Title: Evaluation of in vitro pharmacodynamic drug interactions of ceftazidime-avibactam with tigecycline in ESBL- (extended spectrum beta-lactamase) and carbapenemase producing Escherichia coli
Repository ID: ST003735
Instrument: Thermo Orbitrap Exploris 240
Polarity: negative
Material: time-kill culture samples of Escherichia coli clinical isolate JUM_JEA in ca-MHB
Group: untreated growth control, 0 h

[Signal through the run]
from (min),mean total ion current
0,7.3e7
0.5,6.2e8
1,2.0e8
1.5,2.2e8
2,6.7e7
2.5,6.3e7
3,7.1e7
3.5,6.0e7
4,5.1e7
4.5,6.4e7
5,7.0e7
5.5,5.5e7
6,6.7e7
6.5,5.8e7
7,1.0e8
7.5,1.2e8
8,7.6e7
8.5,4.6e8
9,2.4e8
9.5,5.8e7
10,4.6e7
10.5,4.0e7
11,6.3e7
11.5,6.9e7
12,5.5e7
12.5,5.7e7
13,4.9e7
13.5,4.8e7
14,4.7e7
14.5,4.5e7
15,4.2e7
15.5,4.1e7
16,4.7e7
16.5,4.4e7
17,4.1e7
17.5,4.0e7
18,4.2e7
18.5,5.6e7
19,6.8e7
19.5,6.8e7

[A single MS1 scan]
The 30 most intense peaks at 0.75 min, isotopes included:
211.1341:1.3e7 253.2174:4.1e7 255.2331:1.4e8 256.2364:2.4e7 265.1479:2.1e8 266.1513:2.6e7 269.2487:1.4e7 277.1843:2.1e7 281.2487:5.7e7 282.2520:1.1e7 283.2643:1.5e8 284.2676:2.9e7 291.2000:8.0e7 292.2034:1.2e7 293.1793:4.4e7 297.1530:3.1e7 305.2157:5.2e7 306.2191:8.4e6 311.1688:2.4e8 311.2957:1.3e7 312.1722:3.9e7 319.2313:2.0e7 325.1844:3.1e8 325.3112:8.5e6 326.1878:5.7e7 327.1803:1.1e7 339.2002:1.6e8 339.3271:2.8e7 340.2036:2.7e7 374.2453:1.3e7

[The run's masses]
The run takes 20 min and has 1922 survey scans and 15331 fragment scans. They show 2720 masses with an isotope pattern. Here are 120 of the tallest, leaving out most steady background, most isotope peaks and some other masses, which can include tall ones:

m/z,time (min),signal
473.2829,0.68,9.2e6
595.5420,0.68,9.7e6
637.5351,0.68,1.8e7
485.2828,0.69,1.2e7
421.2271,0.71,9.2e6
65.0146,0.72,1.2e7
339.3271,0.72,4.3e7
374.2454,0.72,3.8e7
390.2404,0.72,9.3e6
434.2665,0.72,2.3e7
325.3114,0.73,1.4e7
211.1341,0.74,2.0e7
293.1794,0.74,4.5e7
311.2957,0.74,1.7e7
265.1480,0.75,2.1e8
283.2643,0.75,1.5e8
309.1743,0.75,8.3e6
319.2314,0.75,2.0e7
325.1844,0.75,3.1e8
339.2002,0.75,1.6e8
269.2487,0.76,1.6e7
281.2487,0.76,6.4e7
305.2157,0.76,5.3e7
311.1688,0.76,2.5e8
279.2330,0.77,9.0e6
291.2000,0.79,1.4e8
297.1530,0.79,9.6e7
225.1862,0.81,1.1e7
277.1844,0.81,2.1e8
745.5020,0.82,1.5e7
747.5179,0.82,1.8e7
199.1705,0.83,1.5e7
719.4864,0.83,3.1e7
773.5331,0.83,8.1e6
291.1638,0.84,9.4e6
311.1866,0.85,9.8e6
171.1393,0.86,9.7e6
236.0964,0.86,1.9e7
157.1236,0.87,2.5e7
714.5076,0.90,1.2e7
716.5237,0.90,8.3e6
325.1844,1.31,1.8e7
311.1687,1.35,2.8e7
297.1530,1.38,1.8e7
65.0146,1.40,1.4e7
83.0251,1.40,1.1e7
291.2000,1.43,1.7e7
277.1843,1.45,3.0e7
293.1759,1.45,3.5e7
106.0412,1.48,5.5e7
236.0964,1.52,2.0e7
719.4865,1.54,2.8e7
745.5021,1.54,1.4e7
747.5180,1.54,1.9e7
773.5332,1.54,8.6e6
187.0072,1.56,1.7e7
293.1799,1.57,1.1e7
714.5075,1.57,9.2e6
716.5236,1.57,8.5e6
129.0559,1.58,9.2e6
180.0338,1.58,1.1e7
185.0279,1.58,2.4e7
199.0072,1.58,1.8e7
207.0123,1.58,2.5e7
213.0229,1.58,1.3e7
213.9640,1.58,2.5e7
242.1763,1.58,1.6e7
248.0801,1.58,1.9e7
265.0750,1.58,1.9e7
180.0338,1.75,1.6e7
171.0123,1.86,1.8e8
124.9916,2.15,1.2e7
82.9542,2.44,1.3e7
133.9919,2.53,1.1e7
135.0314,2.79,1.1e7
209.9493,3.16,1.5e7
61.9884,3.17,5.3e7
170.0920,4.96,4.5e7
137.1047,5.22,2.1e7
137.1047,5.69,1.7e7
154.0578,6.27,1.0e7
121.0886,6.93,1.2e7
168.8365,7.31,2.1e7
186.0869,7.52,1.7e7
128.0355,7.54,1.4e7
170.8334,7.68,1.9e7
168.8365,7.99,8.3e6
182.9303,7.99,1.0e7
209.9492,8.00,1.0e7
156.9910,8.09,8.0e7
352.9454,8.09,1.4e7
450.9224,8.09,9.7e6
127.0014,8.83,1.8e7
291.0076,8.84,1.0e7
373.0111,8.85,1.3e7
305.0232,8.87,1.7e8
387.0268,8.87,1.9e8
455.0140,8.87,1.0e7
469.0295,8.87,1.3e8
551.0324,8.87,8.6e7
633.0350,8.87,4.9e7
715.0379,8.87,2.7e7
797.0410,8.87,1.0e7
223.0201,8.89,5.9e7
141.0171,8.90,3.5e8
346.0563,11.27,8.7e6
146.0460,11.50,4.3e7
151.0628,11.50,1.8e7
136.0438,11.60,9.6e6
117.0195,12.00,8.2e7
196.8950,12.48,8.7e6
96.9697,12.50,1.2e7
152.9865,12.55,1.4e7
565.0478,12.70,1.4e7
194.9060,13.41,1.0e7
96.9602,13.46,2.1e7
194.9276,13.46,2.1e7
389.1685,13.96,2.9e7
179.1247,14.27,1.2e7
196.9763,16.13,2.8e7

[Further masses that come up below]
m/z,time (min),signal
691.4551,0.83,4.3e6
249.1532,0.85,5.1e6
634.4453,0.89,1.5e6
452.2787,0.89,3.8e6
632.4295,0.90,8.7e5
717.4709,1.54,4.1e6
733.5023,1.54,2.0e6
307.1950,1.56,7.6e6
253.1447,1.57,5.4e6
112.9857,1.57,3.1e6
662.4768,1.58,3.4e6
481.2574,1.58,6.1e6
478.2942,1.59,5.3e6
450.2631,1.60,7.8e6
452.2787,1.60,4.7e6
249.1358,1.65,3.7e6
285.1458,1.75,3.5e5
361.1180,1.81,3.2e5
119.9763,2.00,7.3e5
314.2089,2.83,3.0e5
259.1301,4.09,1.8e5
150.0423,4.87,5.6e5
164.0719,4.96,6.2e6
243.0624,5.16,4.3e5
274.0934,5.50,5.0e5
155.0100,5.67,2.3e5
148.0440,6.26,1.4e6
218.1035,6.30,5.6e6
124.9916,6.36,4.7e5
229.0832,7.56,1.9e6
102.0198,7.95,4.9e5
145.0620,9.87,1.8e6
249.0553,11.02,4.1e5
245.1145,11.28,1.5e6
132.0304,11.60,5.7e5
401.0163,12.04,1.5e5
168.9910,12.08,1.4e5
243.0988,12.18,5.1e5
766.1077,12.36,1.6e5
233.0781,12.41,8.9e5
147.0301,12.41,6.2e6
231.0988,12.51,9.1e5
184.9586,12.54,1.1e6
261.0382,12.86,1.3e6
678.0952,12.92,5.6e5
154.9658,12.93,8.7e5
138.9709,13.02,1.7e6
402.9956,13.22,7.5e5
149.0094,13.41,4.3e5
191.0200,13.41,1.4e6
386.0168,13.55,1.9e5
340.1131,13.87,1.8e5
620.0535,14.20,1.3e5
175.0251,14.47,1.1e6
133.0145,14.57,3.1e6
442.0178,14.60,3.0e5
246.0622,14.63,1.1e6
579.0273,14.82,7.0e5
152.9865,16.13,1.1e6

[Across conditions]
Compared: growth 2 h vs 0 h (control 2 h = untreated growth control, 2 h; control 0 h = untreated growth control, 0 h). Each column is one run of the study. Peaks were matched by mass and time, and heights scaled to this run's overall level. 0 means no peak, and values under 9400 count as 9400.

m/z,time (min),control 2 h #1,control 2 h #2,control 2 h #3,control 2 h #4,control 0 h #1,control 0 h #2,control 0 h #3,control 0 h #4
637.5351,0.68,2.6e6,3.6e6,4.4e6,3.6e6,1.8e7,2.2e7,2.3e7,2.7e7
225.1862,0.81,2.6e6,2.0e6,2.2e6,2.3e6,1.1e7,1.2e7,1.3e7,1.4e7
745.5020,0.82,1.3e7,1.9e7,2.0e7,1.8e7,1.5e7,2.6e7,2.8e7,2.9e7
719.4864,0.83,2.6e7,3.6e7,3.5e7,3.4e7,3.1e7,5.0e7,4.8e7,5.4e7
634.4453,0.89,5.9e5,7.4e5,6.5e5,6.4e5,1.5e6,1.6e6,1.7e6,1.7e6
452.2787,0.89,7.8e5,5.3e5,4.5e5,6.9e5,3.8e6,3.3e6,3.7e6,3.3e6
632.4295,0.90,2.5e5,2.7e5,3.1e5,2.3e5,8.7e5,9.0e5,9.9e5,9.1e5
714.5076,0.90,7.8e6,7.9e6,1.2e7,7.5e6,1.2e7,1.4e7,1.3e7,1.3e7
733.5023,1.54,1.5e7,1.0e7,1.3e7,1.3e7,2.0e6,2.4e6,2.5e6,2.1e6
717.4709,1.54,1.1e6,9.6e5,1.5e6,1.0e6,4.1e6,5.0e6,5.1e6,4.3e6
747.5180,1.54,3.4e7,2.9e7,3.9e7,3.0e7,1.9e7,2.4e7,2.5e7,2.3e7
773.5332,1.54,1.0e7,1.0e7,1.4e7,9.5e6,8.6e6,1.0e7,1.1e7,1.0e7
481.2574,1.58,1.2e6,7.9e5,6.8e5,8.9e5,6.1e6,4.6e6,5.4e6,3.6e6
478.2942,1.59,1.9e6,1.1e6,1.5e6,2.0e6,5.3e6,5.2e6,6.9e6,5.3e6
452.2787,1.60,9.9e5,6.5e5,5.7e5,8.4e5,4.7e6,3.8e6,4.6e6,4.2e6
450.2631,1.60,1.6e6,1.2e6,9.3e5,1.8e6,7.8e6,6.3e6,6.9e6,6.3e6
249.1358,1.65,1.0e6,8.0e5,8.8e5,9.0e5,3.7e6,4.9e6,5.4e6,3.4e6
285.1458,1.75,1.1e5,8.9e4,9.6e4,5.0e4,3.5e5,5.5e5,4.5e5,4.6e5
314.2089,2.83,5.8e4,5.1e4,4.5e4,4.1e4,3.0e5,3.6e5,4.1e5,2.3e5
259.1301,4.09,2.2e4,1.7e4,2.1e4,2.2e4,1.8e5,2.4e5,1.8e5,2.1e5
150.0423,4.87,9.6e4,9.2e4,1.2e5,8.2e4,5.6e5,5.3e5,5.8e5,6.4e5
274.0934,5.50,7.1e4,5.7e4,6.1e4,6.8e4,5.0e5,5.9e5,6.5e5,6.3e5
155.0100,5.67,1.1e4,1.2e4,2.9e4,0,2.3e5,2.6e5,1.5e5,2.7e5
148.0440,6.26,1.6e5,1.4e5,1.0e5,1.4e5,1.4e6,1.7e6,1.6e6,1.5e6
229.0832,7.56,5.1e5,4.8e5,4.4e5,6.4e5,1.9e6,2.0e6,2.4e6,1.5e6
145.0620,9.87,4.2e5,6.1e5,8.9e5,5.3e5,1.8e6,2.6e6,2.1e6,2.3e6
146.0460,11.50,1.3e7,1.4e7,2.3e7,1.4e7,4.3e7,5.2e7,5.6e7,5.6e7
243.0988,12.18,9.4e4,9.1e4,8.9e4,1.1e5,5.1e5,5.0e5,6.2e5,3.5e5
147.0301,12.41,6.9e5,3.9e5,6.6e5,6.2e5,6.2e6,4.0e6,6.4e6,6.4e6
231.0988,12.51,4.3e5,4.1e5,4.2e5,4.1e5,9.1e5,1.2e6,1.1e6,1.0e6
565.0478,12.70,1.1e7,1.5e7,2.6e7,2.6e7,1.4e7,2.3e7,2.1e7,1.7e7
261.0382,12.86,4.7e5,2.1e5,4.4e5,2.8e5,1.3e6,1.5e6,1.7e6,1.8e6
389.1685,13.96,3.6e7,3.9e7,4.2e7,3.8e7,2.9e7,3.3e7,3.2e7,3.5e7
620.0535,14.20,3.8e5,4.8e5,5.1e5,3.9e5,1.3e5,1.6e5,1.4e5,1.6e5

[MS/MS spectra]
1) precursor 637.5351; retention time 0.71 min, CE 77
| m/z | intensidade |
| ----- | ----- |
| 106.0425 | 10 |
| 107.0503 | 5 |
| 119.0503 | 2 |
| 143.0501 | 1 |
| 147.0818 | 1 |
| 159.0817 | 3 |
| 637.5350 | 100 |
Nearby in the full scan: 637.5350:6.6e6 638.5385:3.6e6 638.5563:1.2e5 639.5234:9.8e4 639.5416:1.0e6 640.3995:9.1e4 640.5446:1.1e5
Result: [M-H]- of C46H70O, probably 2-octaprenylphenol, CC(C)=CCCC(C)=CCCC(C)=CCCC(C)=CCCC(C)=CCCC(C)=CCCC(C)=CCCC(C)=CCc1ccccc1O. Estimated probability 0.72.
Ranked candidates for C46H70O [M-H]-: 2-octaprenylphenol, CC(C)=CCCC(C)=CCCC(C)=CCCC(C)=CCCC(C)=CCCC(C)=CCCC(C)=CCCC(C)=CCc1ccccc1O, p=0.72; none of these, p=0.28
Peak formulas, by exact mass: 637.5350 C46H69O- precursor; 159.0817 C11H11O- (*CC(C)=CCc1ccccc1O); 147.0818 C10H11O- (*C(C)=CCc1ccccc1O); 143.0501 C10H7O-; 119.0503 C8H7O-; 107.0503 C7H7O- (*Cc1ccccc1O); 106.0425 C7H6O-•

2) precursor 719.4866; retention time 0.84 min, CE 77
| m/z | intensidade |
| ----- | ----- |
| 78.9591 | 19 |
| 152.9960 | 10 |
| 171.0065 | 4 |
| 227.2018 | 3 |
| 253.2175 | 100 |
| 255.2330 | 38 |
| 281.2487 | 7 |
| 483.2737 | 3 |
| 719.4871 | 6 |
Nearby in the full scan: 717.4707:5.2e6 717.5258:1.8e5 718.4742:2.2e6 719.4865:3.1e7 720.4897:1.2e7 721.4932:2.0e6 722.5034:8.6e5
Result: Lipid: PG 16:0_16:1 (C38H73O10P, [M-H]-).
Peak formulas, by exact mass: 719.4871 C38H72O10P- precursor; 281.2487 C18H33O2-; 255.2330 C16H31O2-; 253.2175 C16H29O2-; 152.9960 C3H6O5P-; 78.9591 O3P-

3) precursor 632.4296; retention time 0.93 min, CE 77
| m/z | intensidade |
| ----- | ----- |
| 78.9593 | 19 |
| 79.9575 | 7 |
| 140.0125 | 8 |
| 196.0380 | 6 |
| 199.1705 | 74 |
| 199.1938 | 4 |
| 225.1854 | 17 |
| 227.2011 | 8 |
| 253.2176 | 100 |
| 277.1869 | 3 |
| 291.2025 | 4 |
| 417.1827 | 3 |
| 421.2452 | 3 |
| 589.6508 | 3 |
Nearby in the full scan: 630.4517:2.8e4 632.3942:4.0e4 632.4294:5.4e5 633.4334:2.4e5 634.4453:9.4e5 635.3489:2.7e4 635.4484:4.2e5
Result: Level 3: PE 12:0_16:1 | C33H64NO8P | [M-H]-. Double-bond positions are not determined.
Peak formulas, by exact mass: 253.2176 C16H29O2-; 227.2011 C14H27O2-; 225.1854 C14H25O2-; 199.1705 C12H23O2-; 196.0380 C5H11NO5P-; 140.0125 C2H7NO4P-; 78.9593 O3P-

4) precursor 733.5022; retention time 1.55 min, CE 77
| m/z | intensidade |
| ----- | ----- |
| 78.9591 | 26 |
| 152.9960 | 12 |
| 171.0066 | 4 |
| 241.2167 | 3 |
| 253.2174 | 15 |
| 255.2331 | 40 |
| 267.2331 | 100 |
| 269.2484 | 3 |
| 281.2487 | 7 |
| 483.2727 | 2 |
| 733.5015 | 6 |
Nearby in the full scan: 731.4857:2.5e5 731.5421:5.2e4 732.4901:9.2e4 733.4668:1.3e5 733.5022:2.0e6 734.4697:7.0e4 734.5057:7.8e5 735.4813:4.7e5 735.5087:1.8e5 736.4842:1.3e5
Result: The fragments point to phosphatidylglycerol (or its isomer BMP): PG 16:0_17:1, C39H75O10P, [M-H]-. Chain lengths come from the fragments; sn-positions and double-bond positions are open.
Peak formulas, by exact mass: 733.5015 C39H74O10P- precursor; 281.2487 C18H33O2-; 267.2331 C17H31O2-; 255.2331 C16H31O2-; 253.2174 C16H29O2-; 152.9960 C3H6O5P-; 78.9591 O3P-

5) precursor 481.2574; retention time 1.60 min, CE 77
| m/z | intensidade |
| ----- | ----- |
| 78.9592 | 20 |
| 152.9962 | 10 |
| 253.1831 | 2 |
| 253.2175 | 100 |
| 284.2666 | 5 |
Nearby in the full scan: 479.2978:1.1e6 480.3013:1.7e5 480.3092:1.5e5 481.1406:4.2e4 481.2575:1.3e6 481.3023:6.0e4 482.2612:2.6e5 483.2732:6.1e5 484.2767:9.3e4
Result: Probably LPG 16:1, C22H43O9P, as [M-H]-. Estimated probability 0.85.
Peak formulas, by exact mass: 253.2175 C16H29O2-; 152.9962 C3H6O5P-; 78.9592 O3P-

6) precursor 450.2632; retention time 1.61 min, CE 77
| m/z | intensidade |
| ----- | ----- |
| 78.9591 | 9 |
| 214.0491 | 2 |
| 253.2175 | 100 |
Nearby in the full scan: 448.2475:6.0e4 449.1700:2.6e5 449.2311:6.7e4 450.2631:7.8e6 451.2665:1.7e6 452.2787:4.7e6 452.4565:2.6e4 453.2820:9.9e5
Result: Fragments are those of a lysophosphatidylethanolamine. Mass fits LPE 16:1, C21H42NO7P, as [M-H]-.
Peak formulas, by exact mass: 253.2175 C16H29O2-; 78.9591 O3P-

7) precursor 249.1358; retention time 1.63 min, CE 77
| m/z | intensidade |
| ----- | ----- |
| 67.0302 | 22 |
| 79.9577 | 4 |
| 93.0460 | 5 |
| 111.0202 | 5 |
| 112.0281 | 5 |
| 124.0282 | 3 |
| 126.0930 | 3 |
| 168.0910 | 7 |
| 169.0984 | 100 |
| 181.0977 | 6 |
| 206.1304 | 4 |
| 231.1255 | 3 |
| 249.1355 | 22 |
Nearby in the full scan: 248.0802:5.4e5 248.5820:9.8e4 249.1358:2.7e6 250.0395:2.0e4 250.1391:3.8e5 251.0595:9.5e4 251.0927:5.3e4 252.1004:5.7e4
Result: [M-H]- of C12H18N4O2; a weak lead is Cyclo(histidyl-leucyl), CC(C)CC1NC(=O)C(Cc2cnc[nH]2)NC1=O or something close to it. Estimated probability 0.67.
Peak formulas, by exact mass: 249.1355 C12H17N4O2- precursor; 206.1304 C11H16N3O-; 181.0977 C9H13N2O2-; 169.0984 C8H13N2O2-; 111.0202 C4H3N2O2-; 93.0460 C5H5N2-; 67.0302 C3H3N2-

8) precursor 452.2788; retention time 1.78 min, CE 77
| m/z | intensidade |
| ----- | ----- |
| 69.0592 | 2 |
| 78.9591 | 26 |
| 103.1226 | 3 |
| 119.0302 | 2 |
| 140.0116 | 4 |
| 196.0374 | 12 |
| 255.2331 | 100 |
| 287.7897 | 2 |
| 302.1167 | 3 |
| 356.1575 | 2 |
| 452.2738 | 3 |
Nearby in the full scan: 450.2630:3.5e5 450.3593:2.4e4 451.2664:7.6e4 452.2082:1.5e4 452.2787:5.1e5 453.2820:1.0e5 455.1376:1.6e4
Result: Level 3: LPE 16:0 | C21H44NO7P | [M-H]-.
Peak formulas, by exact mass: 452.2738 C21H43NO7P- precursor; 255.2331 C16H31O2-; 196.0374 C5H11NO5P-; 78.9591 O3P-

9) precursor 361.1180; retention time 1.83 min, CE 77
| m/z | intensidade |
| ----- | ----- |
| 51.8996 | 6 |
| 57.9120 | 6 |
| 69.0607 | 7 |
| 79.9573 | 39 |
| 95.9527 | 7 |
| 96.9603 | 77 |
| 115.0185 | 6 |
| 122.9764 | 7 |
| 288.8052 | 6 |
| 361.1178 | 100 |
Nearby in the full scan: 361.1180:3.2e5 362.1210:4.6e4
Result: [M-H]- of C12H26O10S, probably O=S(=O)(O)OCCOCCOCCOCCOCCOCCO. Estimated probability 0.76.
Ranked candidates for C12H26O10S [M-H]-: O=S(=O)(O)OCCOCCOCCOCCOCCOCCO, p=0.76; none of these, p=0.24
Peak formulas, by exact mass: 361.1178 C12H25O10S- precursor; 122.9764 C2H3O4S-; 96.9603 HO4S- hydrogen sulfate

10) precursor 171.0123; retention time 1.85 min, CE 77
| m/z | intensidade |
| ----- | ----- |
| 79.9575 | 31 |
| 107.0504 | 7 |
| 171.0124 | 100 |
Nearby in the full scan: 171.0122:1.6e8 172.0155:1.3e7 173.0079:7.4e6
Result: [M-H]- of C7H8O3S, probably p-Toluenesulfonic acid, Cc1ccc(S(=O)(=O)O)cc1. Estimated probability 0.88. Class: Benzene and substituted derivatives.
Ranked candidates for C7H8O3S [M-H]-: p-Toluenesulfonic acid, Cc1ccc(S(=O)(=O)O)cc1, p=0.88; 2-Methylbenzenesulfonic acid, Cc1ccccc1S(=O)(=O)O, p=0.05; none of these, p=0.07
Peak formulas, by exact mass: 171.0124 C7H7O3S- precursor; 107.0504 C7H7O-

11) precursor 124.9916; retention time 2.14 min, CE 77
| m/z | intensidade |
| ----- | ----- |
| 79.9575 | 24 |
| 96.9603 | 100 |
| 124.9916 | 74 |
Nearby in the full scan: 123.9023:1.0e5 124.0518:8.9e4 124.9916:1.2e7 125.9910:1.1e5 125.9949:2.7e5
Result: [M-H]- of C2H6O4S, probably Ethyl sulfate, CCOS(=O)(=O)O. Estimated probability 0.80.
Ranked candidates for C2H6O4S [M-H]-: Ethyl sulfate, CCOS(=O)(=O)O, p=0.80; none of these, p=0.20
Peak formulas, by exact mass: 124.9916 C2H5O4S- precursor; 96.9603 HO4S- hydrogen sulfate

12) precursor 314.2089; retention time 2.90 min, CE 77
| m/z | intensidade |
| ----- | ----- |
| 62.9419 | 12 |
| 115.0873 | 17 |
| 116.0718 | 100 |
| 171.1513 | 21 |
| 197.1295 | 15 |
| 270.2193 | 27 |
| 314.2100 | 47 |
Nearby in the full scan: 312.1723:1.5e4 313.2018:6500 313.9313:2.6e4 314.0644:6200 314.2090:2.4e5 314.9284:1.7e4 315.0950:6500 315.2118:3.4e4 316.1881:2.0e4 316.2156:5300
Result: [M-H]- of C15H29N3O4; probably CC(C)C(N)C(=O)NC(C(=O)NC(C(=O)O)C(C)C)C(C)C or a near isomer. Estimated probability 0.71.
Peak formulas, by exact mass: 314.2100 C15H28N3O4- precursor; 270.2193 C14H28N3O2-; 197.1295 C10H17N2O2-; 171.1513 C9H19N2O-; 116.0718 C5H10NO2-; 115.0873 C5H11N2O-

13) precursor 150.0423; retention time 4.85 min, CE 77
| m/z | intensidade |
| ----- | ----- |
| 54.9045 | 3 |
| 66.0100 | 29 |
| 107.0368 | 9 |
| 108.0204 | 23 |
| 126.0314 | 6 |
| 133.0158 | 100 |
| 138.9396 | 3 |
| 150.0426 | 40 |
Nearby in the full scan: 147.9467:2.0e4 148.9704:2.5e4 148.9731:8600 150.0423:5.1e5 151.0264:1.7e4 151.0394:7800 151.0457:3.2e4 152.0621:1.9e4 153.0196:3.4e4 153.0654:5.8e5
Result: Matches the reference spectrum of guanine. Formula C5H5N5O, ion [M-H]-, structure c12nc[nH]c1c(=O)nc(N)[nH]2.
Peak formulas, by exact mass: 150.0426 C5H4N5O- precursor; 108.0204 C4H2N3O-; 107.0368 C4H3N4-

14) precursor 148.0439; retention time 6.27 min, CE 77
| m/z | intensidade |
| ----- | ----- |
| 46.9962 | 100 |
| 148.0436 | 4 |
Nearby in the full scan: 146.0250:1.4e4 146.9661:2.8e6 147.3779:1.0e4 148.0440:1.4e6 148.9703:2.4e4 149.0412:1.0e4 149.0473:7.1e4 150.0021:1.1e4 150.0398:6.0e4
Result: Methionine, CSCCC(N)C(=O)O; C5H11NO2S, [M-H]-. No standard was run. Estimated probability 0.90. Class: Carboxylic acids and derivatives.
Ranked candidates for C5H11NO2S [M-H]-: Methionine, CSCCC(N)C(=O)O, p=0.90; none of these, p=0.10
Peak formulas, by exact mass: 148.0436 C5H10NO2S- precursor; 46.9962 CH3S-

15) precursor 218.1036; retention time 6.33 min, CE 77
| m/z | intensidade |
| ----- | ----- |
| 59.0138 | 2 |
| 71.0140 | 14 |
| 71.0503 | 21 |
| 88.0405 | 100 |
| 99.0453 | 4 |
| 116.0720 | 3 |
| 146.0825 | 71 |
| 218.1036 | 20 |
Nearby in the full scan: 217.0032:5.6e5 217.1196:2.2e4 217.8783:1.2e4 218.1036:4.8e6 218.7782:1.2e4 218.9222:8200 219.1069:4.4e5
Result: [M-H]- of pantothenic acid (C9H17NO5); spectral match. O=C(NCCC(=O)O)C(O)C(C)(C)CO Regioisomers cannot be ruled out by MS2.
Peak formulas, by exact mass: 218.1036 C9H16NO5- precursor; 146.0825 C6H12NO3- (*NC(=O)C(O)C(C)(C)CO); 116.0720 C5H10NO2-; 99.0453 C5H7O2-; 88.0405 C3H6NO2-; 71.0503 C4H7O- (*C(C)(C)CO); 71.0140 C3H3O2-; 59.0138 C2H3O2- acetate or sugar cross-ring ion

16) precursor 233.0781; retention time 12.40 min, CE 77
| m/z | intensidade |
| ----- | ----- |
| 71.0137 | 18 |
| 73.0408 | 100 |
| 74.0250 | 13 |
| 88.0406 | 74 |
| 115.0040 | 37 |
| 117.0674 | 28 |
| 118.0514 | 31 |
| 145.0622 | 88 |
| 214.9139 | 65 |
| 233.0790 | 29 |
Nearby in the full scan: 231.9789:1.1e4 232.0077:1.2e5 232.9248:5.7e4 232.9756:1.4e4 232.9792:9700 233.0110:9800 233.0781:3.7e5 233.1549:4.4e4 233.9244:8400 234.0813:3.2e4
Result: [M-H]- of C8H14N2O6; a weak lead is Thr-Asp, CC(O)C(N)C(=O)NC(CC(=O)O)C(=O)O or something close to it. Estimated probability 0.52. Class: Carboxylic acids and derivatives.
Peak formulas, by exact mass: 233.0790 C8H13N2O6- precursor; 145.0622 C5H9N2O3-; 118.0514 C4H8NO3-; 117.0674 C4H9N2O2-; 115.0040 C4H3O4-; 88.0406 C3H6NO2-; 74.0250 C2H4NO2-; 73.0408 C2H5N2O-; 71.0137 C3H3O2-

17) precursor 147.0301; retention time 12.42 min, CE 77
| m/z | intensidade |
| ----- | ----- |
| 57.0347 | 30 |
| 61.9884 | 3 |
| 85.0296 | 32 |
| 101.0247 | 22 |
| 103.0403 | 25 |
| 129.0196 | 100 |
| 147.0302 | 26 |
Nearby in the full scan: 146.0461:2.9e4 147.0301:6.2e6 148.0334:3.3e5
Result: Putatively 2-Hydroxyglutaric acid (C5H8O5, [M-H]-): O=C(O)CCC(O)C(=O)O The spectrum does not separate it from 3-Hydroxyglutaric acid (O=C(O)CC(O)CC(=O)O).
Peak formulas, by exact mass: 147.0302 C5H7O5- precursor; 129.0196 C5H5O4-; 103.0403 C4H7O3-; 101.0247 C4H5O3-; 85.0296 C4H5O2-; 57.0347 C3H5O-

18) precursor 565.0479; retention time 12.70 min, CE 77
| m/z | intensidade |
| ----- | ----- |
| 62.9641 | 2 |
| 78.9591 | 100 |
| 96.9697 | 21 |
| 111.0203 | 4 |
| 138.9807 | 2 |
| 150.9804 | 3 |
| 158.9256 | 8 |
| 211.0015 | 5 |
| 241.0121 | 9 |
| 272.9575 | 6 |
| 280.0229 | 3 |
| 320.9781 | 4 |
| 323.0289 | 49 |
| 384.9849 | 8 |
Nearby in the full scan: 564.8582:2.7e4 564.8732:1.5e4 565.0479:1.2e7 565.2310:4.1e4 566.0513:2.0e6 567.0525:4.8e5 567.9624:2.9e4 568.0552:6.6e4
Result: Level 2: Uridine diphosphate glucose | C15H24N2O17P2 | [M-H]- | O=c1ccn(C2OC(COP(=O)(O)OP(=O)(O)OC3OC(CO)C(O)C(O)C3O)C(O)C2O)c(=O)[nH]1 No standard was run, so an isomer is possible.
Peak formulas, by exact mass: 384.9849 C9H11N2O11P2-; 323.0289 C9H12N2O9P-; 320.9781 C6H11O11P2-; 280.0229 C8H11NO8P-; 272.9575 C5H7O9P2-; 241.0121 C6H10O8P-; 211.0015 C5H8O7P-; 150.9804 C3H4O5P-; 138.9807 C2H4O5P-; 111.0203 C4H3N2O2-; 96.9697 H2O4P-; 78.9591 O3P-

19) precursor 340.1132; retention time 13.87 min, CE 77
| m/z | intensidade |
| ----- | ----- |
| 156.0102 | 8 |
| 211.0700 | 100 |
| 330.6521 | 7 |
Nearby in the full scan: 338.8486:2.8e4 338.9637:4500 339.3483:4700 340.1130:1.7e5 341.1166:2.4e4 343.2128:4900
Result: Tentatively gamma-glutamyl-meso-diaminopimelic acid, NC(CCCC(NC(=O)CCC(N)C(=O)O)C(=O)O)C(=O)O (C12H21N3O7, [M+Na-2H]-). This ion alone may not settle the call. Estimated probability 0.61.
Peak formulas, by exact mass: 211.0700 C7H12N2NaO4-

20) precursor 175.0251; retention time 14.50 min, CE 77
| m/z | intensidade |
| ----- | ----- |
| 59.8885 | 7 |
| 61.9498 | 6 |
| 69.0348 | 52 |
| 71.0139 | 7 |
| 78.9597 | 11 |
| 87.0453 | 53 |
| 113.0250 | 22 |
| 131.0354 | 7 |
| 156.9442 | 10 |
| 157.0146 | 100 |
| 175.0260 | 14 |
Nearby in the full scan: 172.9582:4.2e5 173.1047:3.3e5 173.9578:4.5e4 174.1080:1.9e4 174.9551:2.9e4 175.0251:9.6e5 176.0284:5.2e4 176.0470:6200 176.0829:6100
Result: C6H8O6, seen as [M-H]-. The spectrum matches Tricarballylic acid, O=C(O)CC(CC(=O)O)C(=O)O (MSI level 2).
Peak formulas, by exact mass: 175.0260 C6H7O6- precursor; 157.0146 C6H5O5-; 131.0354 C5H7O4-; 113.0250 C5H5O3-; 87.0453 C4H7O2-; 71.0139 C3H3O2-; 69.0348 C4H5O-

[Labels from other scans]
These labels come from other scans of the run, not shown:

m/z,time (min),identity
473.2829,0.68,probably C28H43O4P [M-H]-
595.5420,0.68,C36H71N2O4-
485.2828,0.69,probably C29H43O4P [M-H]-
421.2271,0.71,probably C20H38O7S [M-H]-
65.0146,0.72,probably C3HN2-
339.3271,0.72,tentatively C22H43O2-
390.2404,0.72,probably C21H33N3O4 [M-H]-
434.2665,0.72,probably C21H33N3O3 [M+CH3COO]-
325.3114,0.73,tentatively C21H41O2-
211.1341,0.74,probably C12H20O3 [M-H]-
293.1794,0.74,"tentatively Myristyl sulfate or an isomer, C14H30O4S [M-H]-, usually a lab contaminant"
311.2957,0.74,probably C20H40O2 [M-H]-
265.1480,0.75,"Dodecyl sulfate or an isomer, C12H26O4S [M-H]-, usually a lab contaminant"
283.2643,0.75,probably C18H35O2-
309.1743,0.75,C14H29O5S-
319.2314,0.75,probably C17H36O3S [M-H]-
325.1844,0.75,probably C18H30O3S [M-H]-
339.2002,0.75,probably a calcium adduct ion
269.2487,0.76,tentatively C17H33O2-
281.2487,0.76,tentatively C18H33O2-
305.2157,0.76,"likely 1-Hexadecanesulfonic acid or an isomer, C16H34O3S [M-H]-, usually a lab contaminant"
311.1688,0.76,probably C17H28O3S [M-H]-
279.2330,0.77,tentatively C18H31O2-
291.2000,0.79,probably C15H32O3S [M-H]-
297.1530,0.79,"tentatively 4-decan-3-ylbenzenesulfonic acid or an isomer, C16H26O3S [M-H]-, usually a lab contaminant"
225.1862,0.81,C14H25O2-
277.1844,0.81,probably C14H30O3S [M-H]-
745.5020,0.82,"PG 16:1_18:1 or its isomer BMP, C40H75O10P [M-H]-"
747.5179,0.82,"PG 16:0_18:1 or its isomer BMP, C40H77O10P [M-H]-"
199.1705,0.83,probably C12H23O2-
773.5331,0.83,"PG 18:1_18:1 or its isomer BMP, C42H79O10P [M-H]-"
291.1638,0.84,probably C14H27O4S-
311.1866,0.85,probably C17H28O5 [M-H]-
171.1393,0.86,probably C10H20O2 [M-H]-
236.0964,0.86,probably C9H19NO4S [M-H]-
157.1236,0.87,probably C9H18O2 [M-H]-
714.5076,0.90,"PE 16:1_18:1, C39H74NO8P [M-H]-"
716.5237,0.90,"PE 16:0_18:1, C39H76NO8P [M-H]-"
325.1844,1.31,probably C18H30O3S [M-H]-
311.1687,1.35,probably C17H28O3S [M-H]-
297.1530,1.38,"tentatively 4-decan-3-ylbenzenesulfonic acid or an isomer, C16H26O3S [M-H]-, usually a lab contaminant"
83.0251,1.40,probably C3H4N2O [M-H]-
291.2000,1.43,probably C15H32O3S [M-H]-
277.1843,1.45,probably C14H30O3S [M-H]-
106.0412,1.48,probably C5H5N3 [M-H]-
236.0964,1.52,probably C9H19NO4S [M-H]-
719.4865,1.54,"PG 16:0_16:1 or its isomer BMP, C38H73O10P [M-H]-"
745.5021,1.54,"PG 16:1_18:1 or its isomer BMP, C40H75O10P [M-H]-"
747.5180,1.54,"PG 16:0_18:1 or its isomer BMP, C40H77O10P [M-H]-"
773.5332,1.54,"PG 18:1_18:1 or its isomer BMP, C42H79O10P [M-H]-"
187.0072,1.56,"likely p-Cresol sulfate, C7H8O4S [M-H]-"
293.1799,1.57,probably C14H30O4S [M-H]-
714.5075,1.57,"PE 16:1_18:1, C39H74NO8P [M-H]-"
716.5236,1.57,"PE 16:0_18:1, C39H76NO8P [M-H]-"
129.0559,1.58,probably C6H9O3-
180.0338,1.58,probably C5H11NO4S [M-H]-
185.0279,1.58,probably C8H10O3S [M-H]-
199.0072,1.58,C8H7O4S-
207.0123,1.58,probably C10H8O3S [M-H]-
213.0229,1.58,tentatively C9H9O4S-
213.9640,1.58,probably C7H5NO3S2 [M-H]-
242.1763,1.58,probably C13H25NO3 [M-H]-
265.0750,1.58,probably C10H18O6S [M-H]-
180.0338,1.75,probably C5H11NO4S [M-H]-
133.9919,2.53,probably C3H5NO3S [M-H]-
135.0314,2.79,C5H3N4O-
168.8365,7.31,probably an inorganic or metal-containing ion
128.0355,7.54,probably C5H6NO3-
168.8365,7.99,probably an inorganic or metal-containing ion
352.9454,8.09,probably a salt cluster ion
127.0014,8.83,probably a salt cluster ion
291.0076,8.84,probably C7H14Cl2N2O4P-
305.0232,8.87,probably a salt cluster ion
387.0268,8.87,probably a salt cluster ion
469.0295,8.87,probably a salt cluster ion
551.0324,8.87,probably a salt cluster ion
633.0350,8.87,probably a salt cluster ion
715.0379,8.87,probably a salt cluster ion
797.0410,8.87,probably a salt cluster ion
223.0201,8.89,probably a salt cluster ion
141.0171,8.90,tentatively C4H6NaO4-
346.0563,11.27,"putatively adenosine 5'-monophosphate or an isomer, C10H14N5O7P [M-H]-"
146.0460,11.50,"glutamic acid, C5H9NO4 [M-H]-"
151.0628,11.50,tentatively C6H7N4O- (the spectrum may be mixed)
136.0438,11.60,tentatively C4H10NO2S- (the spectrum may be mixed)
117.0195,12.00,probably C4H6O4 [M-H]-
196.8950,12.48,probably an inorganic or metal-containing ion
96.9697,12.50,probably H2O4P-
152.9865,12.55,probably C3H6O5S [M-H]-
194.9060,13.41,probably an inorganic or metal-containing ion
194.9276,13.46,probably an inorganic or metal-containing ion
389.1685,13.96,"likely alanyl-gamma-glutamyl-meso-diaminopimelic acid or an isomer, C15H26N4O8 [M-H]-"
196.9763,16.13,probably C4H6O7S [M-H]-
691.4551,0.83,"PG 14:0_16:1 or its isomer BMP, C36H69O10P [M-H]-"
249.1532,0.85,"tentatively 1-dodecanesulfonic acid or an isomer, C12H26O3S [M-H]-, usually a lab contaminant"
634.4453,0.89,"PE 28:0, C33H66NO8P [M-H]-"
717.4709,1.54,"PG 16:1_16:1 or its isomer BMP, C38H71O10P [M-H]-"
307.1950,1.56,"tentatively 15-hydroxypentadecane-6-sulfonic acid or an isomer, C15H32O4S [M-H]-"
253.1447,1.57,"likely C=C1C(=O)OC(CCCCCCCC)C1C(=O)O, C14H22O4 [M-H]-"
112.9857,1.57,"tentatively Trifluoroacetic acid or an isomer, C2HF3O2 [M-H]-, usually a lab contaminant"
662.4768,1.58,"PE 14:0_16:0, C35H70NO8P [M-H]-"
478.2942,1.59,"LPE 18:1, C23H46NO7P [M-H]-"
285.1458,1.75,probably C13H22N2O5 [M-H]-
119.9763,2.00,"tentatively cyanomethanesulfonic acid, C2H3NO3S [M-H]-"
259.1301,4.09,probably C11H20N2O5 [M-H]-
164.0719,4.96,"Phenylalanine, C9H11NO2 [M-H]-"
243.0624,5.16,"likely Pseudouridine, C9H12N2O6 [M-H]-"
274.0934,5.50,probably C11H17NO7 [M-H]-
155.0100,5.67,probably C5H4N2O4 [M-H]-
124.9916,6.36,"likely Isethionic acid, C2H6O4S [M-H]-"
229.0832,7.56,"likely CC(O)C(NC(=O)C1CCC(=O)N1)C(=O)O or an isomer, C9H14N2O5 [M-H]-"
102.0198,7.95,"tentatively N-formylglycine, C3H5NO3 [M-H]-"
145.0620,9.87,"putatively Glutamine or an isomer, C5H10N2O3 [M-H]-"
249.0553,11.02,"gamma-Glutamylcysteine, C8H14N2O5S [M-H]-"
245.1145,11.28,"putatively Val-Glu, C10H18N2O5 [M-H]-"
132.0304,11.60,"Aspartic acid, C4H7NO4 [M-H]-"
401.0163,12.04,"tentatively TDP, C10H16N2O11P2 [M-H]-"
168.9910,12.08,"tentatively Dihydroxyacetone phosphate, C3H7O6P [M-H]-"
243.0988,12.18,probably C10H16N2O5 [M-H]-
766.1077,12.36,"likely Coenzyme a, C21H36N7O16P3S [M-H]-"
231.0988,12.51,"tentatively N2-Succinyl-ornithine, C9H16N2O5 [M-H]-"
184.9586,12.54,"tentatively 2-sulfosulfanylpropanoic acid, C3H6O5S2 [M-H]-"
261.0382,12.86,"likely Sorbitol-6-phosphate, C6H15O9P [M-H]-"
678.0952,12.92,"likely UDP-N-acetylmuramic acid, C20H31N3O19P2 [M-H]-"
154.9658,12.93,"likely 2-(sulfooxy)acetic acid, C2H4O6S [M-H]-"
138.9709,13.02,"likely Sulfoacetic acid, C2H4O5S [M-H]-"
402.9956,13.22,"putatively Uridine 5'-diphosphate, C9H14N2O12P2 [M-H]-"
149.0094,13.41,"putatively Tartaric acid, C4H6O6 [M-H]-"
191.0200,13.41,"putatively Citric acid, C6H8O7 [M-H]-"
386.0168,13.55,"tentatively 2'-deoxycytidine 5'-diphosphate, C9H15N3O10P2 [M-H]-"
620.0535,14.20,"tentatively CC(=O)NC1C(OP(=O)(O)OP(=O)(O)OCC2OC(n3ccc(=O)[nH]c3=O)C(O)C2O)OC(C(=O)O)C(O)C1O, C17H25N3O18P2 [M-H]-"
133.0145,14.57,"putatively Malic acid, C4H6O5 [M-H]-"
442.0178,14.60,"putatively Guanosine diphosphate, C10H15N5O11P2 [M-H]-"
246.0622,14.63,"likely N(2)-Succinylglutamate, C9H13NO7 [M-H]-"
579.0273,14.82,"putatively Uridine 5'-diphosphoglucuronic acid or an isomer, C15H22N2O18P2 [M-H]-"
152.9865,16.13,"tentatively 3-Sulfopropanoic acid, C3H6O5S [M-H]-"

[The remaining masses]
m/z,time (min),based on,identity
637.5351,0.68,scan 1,"likely 2-octaprenylphenol, C46H70O [M-H]-"
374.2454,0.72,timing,probably [M-H]- of the molecule that gives 434.2665 (C21H33N3O3)
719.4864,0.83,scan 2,"PG 16:0_16:1 or its isomer BMP, C38H73O10P [M-H]-"
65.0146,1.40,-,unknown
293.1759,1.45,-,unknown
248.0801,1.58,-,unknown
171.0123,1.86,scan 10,"likely p-Toluenesulfonic acid, C7H8O3S [M-H]-, usually a lab contaminant"
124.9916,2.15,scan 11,"likely Ethyl sulfate, C2H6O4S [M-H]-"
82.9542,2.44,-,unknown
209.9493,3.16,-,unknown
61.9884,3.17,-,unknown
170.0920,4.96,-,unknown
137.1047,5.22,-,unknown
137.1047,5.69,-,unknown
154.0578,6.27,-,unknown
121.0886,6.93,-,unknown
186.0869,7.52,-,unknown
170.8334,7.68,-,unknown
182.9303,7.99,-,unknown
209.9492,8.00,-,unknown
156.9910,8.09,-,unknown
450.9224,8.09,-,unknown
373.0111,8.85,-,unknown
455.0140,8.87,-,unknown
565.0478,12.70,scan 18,"putatively Uridine diphosphate glucose or an isomer, C15H24N2O17P2 [M-H]-"
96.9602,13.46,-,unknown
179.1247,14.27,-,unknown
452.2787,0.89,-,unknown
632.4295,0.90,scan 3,"PE 12:0_16:1, C33H64NO8P [M-H]-"
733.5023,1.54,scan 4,"PG 16:0_17:1 or its isomer BMP, C39H75O10P [M-H]-"
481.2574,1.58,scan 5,"likely LPG 16:1, C22H43O9P [M-H]-"
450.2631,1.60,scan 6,"LPE 16:1, C21H42NO7P [M-H]-"
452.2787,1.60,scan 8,"LPE 16:0, C21H44NO7P [M-H]-"
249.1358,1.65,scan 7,"tentatively Cyclo(histidyl-leucyl) or an isomer, C12H18N4O2 [M-H]-"
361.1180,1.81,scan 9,"likely O=S(=O)(O)OCCOCCOCCOCCOCCOCCO, C12H26O10S [M-H]-, usually a lab contaminant"
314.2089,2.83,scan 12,"likely CC(C)C(N)C(=O)NC(C(=O)NC(C(=O)O)C(C)C)C(C)C or an isomer, C15H29N3O4 [M-H]-"
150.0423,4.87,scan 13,"putatively guanine, C5H5N5O [M-H]-"
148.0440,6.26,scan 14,"Methionine, C5H11NO2S [M-H]-"
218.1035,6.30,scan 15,"putatively pantothenic acid, C9H17NO5 [M-H]-"
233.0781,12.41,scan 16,"tentatively Thr-Asp or an isomer, C8H14N2O6 [M-H]-"
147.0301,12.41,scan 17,"putatively 2-Hydroxyglutaric acid or an isomer, C5H8O5 [M-H]-"
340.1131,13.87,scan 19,"tentatively gamma-glutamyl-meso-diaminopimelic acid, C12H21N3O7 [M+Na-2H]-"
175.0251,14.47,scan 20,"putatively Tricarballylic acid, C6H8O6 [M-H]-"

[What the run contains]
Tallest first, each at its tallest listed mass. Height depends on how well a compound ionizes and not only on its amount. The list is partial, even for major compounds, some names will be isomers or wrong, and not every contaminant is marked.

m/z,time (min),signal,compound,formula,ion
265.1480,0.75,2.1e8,"Dodecyl sulfate or an isomer, usually a lab contaminant",C12H26O4S,[M-H]-
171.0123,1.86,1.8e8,"likely p-Toluenesulfonic acid, usually a lab contaminant",C7H8O3S,[M-H]-
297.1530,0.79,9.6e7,"tentatively 4-decan-3-ylbenzenesulfonic acid or an isomer, usually a lab contaminant",C16H26O3S,[M-H]-
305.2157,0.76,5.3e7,"likely 1-Hexadecanesulfonic acid or an isomer, usually a lab contaminant",C16H34O3S,[M-H]-
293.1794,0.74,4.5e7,"tentatively Myristyl sulfate or an isomer, usually a lab contaminant",C14H30O4S,[M-H]-
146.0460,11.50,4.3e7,glutamic acid,C5H9NO4,[M-H]-
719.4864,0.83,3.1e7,PG 16:0_16:1 or its isomer BMP,C38H73O10P,[M-H]-
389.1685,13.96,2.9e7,likely alanyl-gamma-glutamyl-meso-diaminopimelic acid or an isomer,C15H26N4O8,[M-H]-
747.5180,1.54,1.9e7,PG 16:0_18:1 or its isomer BMP,C40H77O10P,[M-H]-
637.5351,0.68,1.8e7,likely 2-octaprenylphenol,C46H70O,[M-H]-
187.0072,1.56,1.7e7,likely p-Cresol sulfate,C7H8O4S,[M-H]-
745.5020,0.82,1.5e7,PG 16:1_18:1 or its isomer BMP,C40H75O10P,[M-H]-
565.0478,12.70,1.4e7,putatively Uridine diphosphate glucose or an isomer,C15H24N2O17P2,[M-H]-
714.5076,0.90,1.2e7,PE 16:1_18:1,C39H74NO8P,[M-H]-
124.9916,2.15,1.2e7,likely Ethyl sulfate,C2H6O4S,[M-H]-
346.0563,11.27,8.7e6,putatively adenosine 5'-monophosphate or an isomer,C10H14N5O7P,[M-H]-
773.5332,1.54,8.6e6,PG 18:1_18:1 or its isomer BMP,C42H79O10P,[M-H]-
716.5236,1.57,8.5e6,PE 16:0_18:1,C39H76NO8P,[M-H]-
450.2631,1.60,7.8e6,LPE 16:1,C21H42NO7P,[M-H]-
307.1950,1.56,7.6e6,tentatively 15-hydroxypentadecane-6-sulfonic acid or an isomer,C15H32O4S,[M-H]-
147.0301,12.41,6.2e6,putatively 2-Hydroxyglutaric acid or an isomer,C5H8O5,[M-H]-
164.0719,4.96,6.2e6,Phenylalanine,C9H11NO2,[M-H]-
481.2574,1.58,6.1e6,likely LPG 16:1,C22H43O9P,[M-H]-
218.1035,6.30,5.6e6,putatively pantothenic acid,C9H17NO5,[M-H]-
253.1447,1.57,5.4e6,likely C=C1C(=O)OC(CCCCCCCC)C1C(=O)O,C14H22O4,[M-H]-
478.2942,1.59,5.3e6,LPE 18:1,C23H46NO7P,[M-H]-
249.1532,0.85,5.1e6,"tentatively 1-dodecanesulfonic acid or an isomer, usually a lab contaminant",C12H26O3S,[M-H]-
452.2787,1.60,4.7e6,LPE 16:0,C21H44NO7P,[M-H]-
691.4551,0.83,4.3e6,PG 14:0_16:1 or its isomer BMP,C36H69O10P,[M-H]-
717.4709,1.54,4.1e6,PG 16:1_16:1 or its isomer BMP,C38H71O10P,[M-H]-
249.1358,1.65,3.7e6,tentatively Cyclo(histidyl-leucyl) or an isomer,C12H18N4O2,[M-H]-
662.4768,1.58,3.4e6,PE 14:0_16:0,C35H70NO8P,[M-H]-
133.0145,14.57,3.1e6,putatively Malic acid,C4H6O5,[M-H]-
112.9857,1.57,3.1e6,"tentatively Trifluoroacetic acid or an isomer, usually a lab contaminant",C2HF3O2,[M-H]-
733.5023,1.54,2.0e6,PG 16:0_17:1 or its isomer BMP,C39H75O10P,[M-H]-
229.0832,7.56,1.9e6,likely CC(O)C(NC(=O)C1CCC(=O)N1)C(=O)O or an isomer,C9H14N2O5,[M-H]-
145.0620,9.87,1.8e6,putatively Glutamine or an isomer,C5H10N2O3,[M-H]-
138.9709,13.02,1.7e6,likely Sulfoacetic acid,C2H4O5S,[M-H]-
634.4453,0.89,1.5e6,PE 28:0,C33H66NO8P,[M-H]-
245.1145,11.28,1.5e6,putatively Val-Glu,C10H18N2O5,[M-H]-
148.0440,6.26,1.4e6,Methionine,C5H11NO2S,[M-H]-
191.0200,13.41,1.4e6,putatively Citric acid,C6H8O7,[M-H]-
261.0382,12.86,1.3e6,likely Sorbitol-6-phosphate,C6H15O9P,[M-H]-
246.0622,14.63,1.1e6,likely N(2)-Succinylglutamate,C9H13NO7,[M-H]-
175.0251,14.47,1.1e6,putatively Tricarballylic acid,C6H8O6,[M-H]-
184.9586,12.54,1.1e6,tentatively 2-sulfosulfanylpropanoic acid,C3H6O5S2,[M-H]-
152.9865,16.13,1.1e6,tentatively 3-Sulfopropanoic acid,C3H6O5S,[M-H]-
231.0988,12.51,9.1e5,tentatively N2-Succinyl-ornithine,C9H16N2O5,[M-H]-
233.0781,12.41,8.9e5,tentatively Thr-Asp or an isomer,C8H14N2O6,[M-H]-
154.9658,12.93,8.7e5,likely 2-(sulfooxy)acetic acid,C2H4O6S,[M-H]-
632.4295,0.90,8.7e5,PE 12:0_16:1,C33H64NO8P,[M-H]-
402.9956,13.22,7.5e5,putatively Uridine 5'-diphosphate,C9H14N2O12P2,[M-H]-
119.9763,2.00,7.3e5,tentatively cyanomethanesulfonic acid,C2H3NO3S,[M-H]-
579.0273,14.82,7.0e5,putatively Uridine 5'-diphosphoglucuronic acid or an isomer,C15H22N2O18P2,[M-H]-
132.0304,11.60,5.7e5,Aspartic acid,C4H7NO4,[M-H]-
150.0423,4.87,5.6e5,putatively guanine,C5H5N5O,[M-H]-
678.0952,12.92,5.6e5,likely UDP-N-acetylmuramic acid,C20H31N3O19P2,[M-H]-
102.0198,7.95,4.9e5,tentatively N-formylglycine,C3H5NO3,[M-H]-
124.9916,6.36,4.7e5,likely Isethionic acid,C2H6O4S,[M-H]-
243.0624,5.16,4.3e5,likely Pseudouridine,C9H12N2O6,[M-H]-
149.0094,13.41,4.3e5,putatively Tartaric acid,C4H6O6,[M-H]-
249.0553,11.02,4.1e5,gamma-Glutamylcysteine,C8H14N2O5S,[M-H]-
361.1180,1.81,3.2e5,"likely O=S(=O)(O)OCCOCCOCCOCCOCCOCCO, usually a lab contaminant",C12H26O10S,[M-H]-
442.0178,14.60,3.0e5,putatively Guanosine diphosphate,C10H15N5O11P2,[M-H]-
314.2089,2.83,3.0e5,likely CC(C)C(N)C(=O)NC(C(=O)NC(C(=O)O)C(C)C)C(C)C or an isomer,C15H29N3O4,[M-H]-
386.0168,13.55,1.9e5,tentatively 2'-deoxycytidine 5'-diphosphate,C9H15N3O10P2,[M-H]-
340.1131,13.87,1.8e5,tentatively gamma-glutamyl-meso-diaminopimelic acid,C12H21N3O7,[M+Na-2H]-
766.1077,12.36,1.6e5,likely Coenzyme a,C21H36N7O16P3S,[M-H]-
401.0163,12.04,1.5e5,tentatively TDP,C10H16N2O11P2,[M-H]-
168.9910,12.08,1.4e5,tentatively Dihydroxyacetone phosphate,C3H7O6P,[M-H]-

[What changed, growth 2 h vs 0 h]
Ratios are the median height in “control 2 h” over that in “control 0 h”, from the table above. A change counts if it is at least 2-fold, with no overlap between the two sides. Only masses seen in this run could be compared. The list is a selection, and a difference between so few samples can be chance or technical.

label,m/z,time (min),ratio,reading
"PG 16:0_17:1 or its isomer BMP, C39H75O10P [M-H]-",733.5023,1.54,5.8,up in control 2 h
"tentatively CC(=O)NC1C(OP(=O)(O)OP(=O)(O)OCC2OC(n3ccc(=O)[nH]c3=O)C(O)C2O)OC(C(=O)O)C(O)C1O, C17H25N3O18P2 [M-H]-",620.0535,14.20,2.9,up in control 2 h
"PG 16:0_18:1 or its isomer BMP, C40H77O10P [M-H]-",747.5180,1.54,1.4,no clear difference
"likely alanyl-gamma-glutamyl-meso-diaminopimelic acid or an isomer, C15H26N4O8 [M-H]-",389.1685,13.96,1.2,no clear difference
"putatively Uridine diphosphate glucose or an isomer, C15H24N2O17P2 [M-H]-",565.0478,12.70,1.1,no clear difference
"PG 18:1_18:1 or its isomer BMP, C42H79O10P [M-H]-",773.5332,1.54,1,no clear difference
"PG 16:0_16:1 or its isomer BMP, C38H73O10P [M-H]-",719.4864,0.83,0.7,no clear difference
"PG 16:1_18:1 or its isomer BMP, C40H75O10P [M-H]-",745.5020,0.82,0.69,no clear difference
"PE 16:1_18:1, C39H74NO8P [M-H]-",714.5076,0.90,0.6,no clear difference
"tentatively N2-Succinyl-ornithine, C9H16N2O5 [M-H]-",231.0988,12.51,0.4,down in control 2 h
"PE 28:0, C33H66NO8P [M-H]-",634.4453,0.89,0.39,down in control 2 h
"LPE 18:1, C23H46NO7P [M-H]-",478.2942,1.59,0.32,down in control 2 h
"PE 12:0_16:1, C33H64NO8P [M-H]-",632.4295,0.90,0.29,down in control 2 h
"glutamic acid, C5H9NO4 [M-H]-",146.0460,11.50,0.26,down in control 2 h
"putatively Glutamine or an isomer, C5H10N2O3 [M-H]-",145.0620,9.87,0.26,down in control 2 h
"likely CC(O)C(NC(=O)C1CCC(=O)N1)C(=O)O or an isomer, C9H14N2O5 [M-H]-",229.0832,7.56,0.254,down in control 2 h
"PG 16:1_16:1 or its isomer BMP, C38H71O10P [M-H]-",717.4709,1.54,0.23,down in control 2 h
"likely Sorbitol-6-phosphate, C6H15O9P [M-H]-",261.0382,12.86,0.23,down in control 2 h
"LPE 16:1, C21H42NO7P [M-H]-",450.2631,1.60,0.21,down in control 2 h
"tentatively Cyclo(histidyl-leucyl) or an isomer, C12H18N4O2 [M-H]-",249.1358,1.65,0.21,down in control 2 h
probably C13H22N2O5 [M-H]-,285.1458,1.75,0.2,down in control 2 h
probably C10H16N2O5 [M-H]-,243.0988,12.18,0.18,down in control 2 h
C14H25O2-,225.1862,0.81,0.18,down in control 2 h
unknown,452.2787,0.89,0.17,down in control 2 h
"LPE 16:0, C21H44NO7P [M-H]-",452.2787,1.60,0.17,down in control 2 h
"likely LPG 16:1, C22H43O9P [M-H]-",481.2574,1.58,0.17,down in control 2 h
"putatively guanine, C5H5N5O [M-H]-",150.0423,4.87,0.16,down in control 2 h
"likely 2-octaprenylphenol, C46H70O [M-H]-",637.5351,0.68,0.16,down in control 2 h
"likely CC(C)C(N)C(=O)NC(C(=O)NC(C(=O)O)C(C)C)C(C)C or an isomer, C15H29N3O4 [M-H]-",314.2089,2.83,0.15,down in control 2 h
probably C11H20N2O5 [M-H]-,259.1301,4.09,0.11,down in control 2 h
probably C11H17NO7 [M-H]-,274.0934,5.50,0.11,down in control 2 h
"putatively 2-Hydroxyglutaric acid or an isomer, C5H8O5 [M-H]-",147.0301,12.41,0.1,down in control 2 h
"Methionine, C5H11NO2S [M-H]-",148.0440,6.26,0.09,down in control 2 h
probably C5H4N2O4 [M-H]-,155.0100,5.67,0.047,down in control 2 h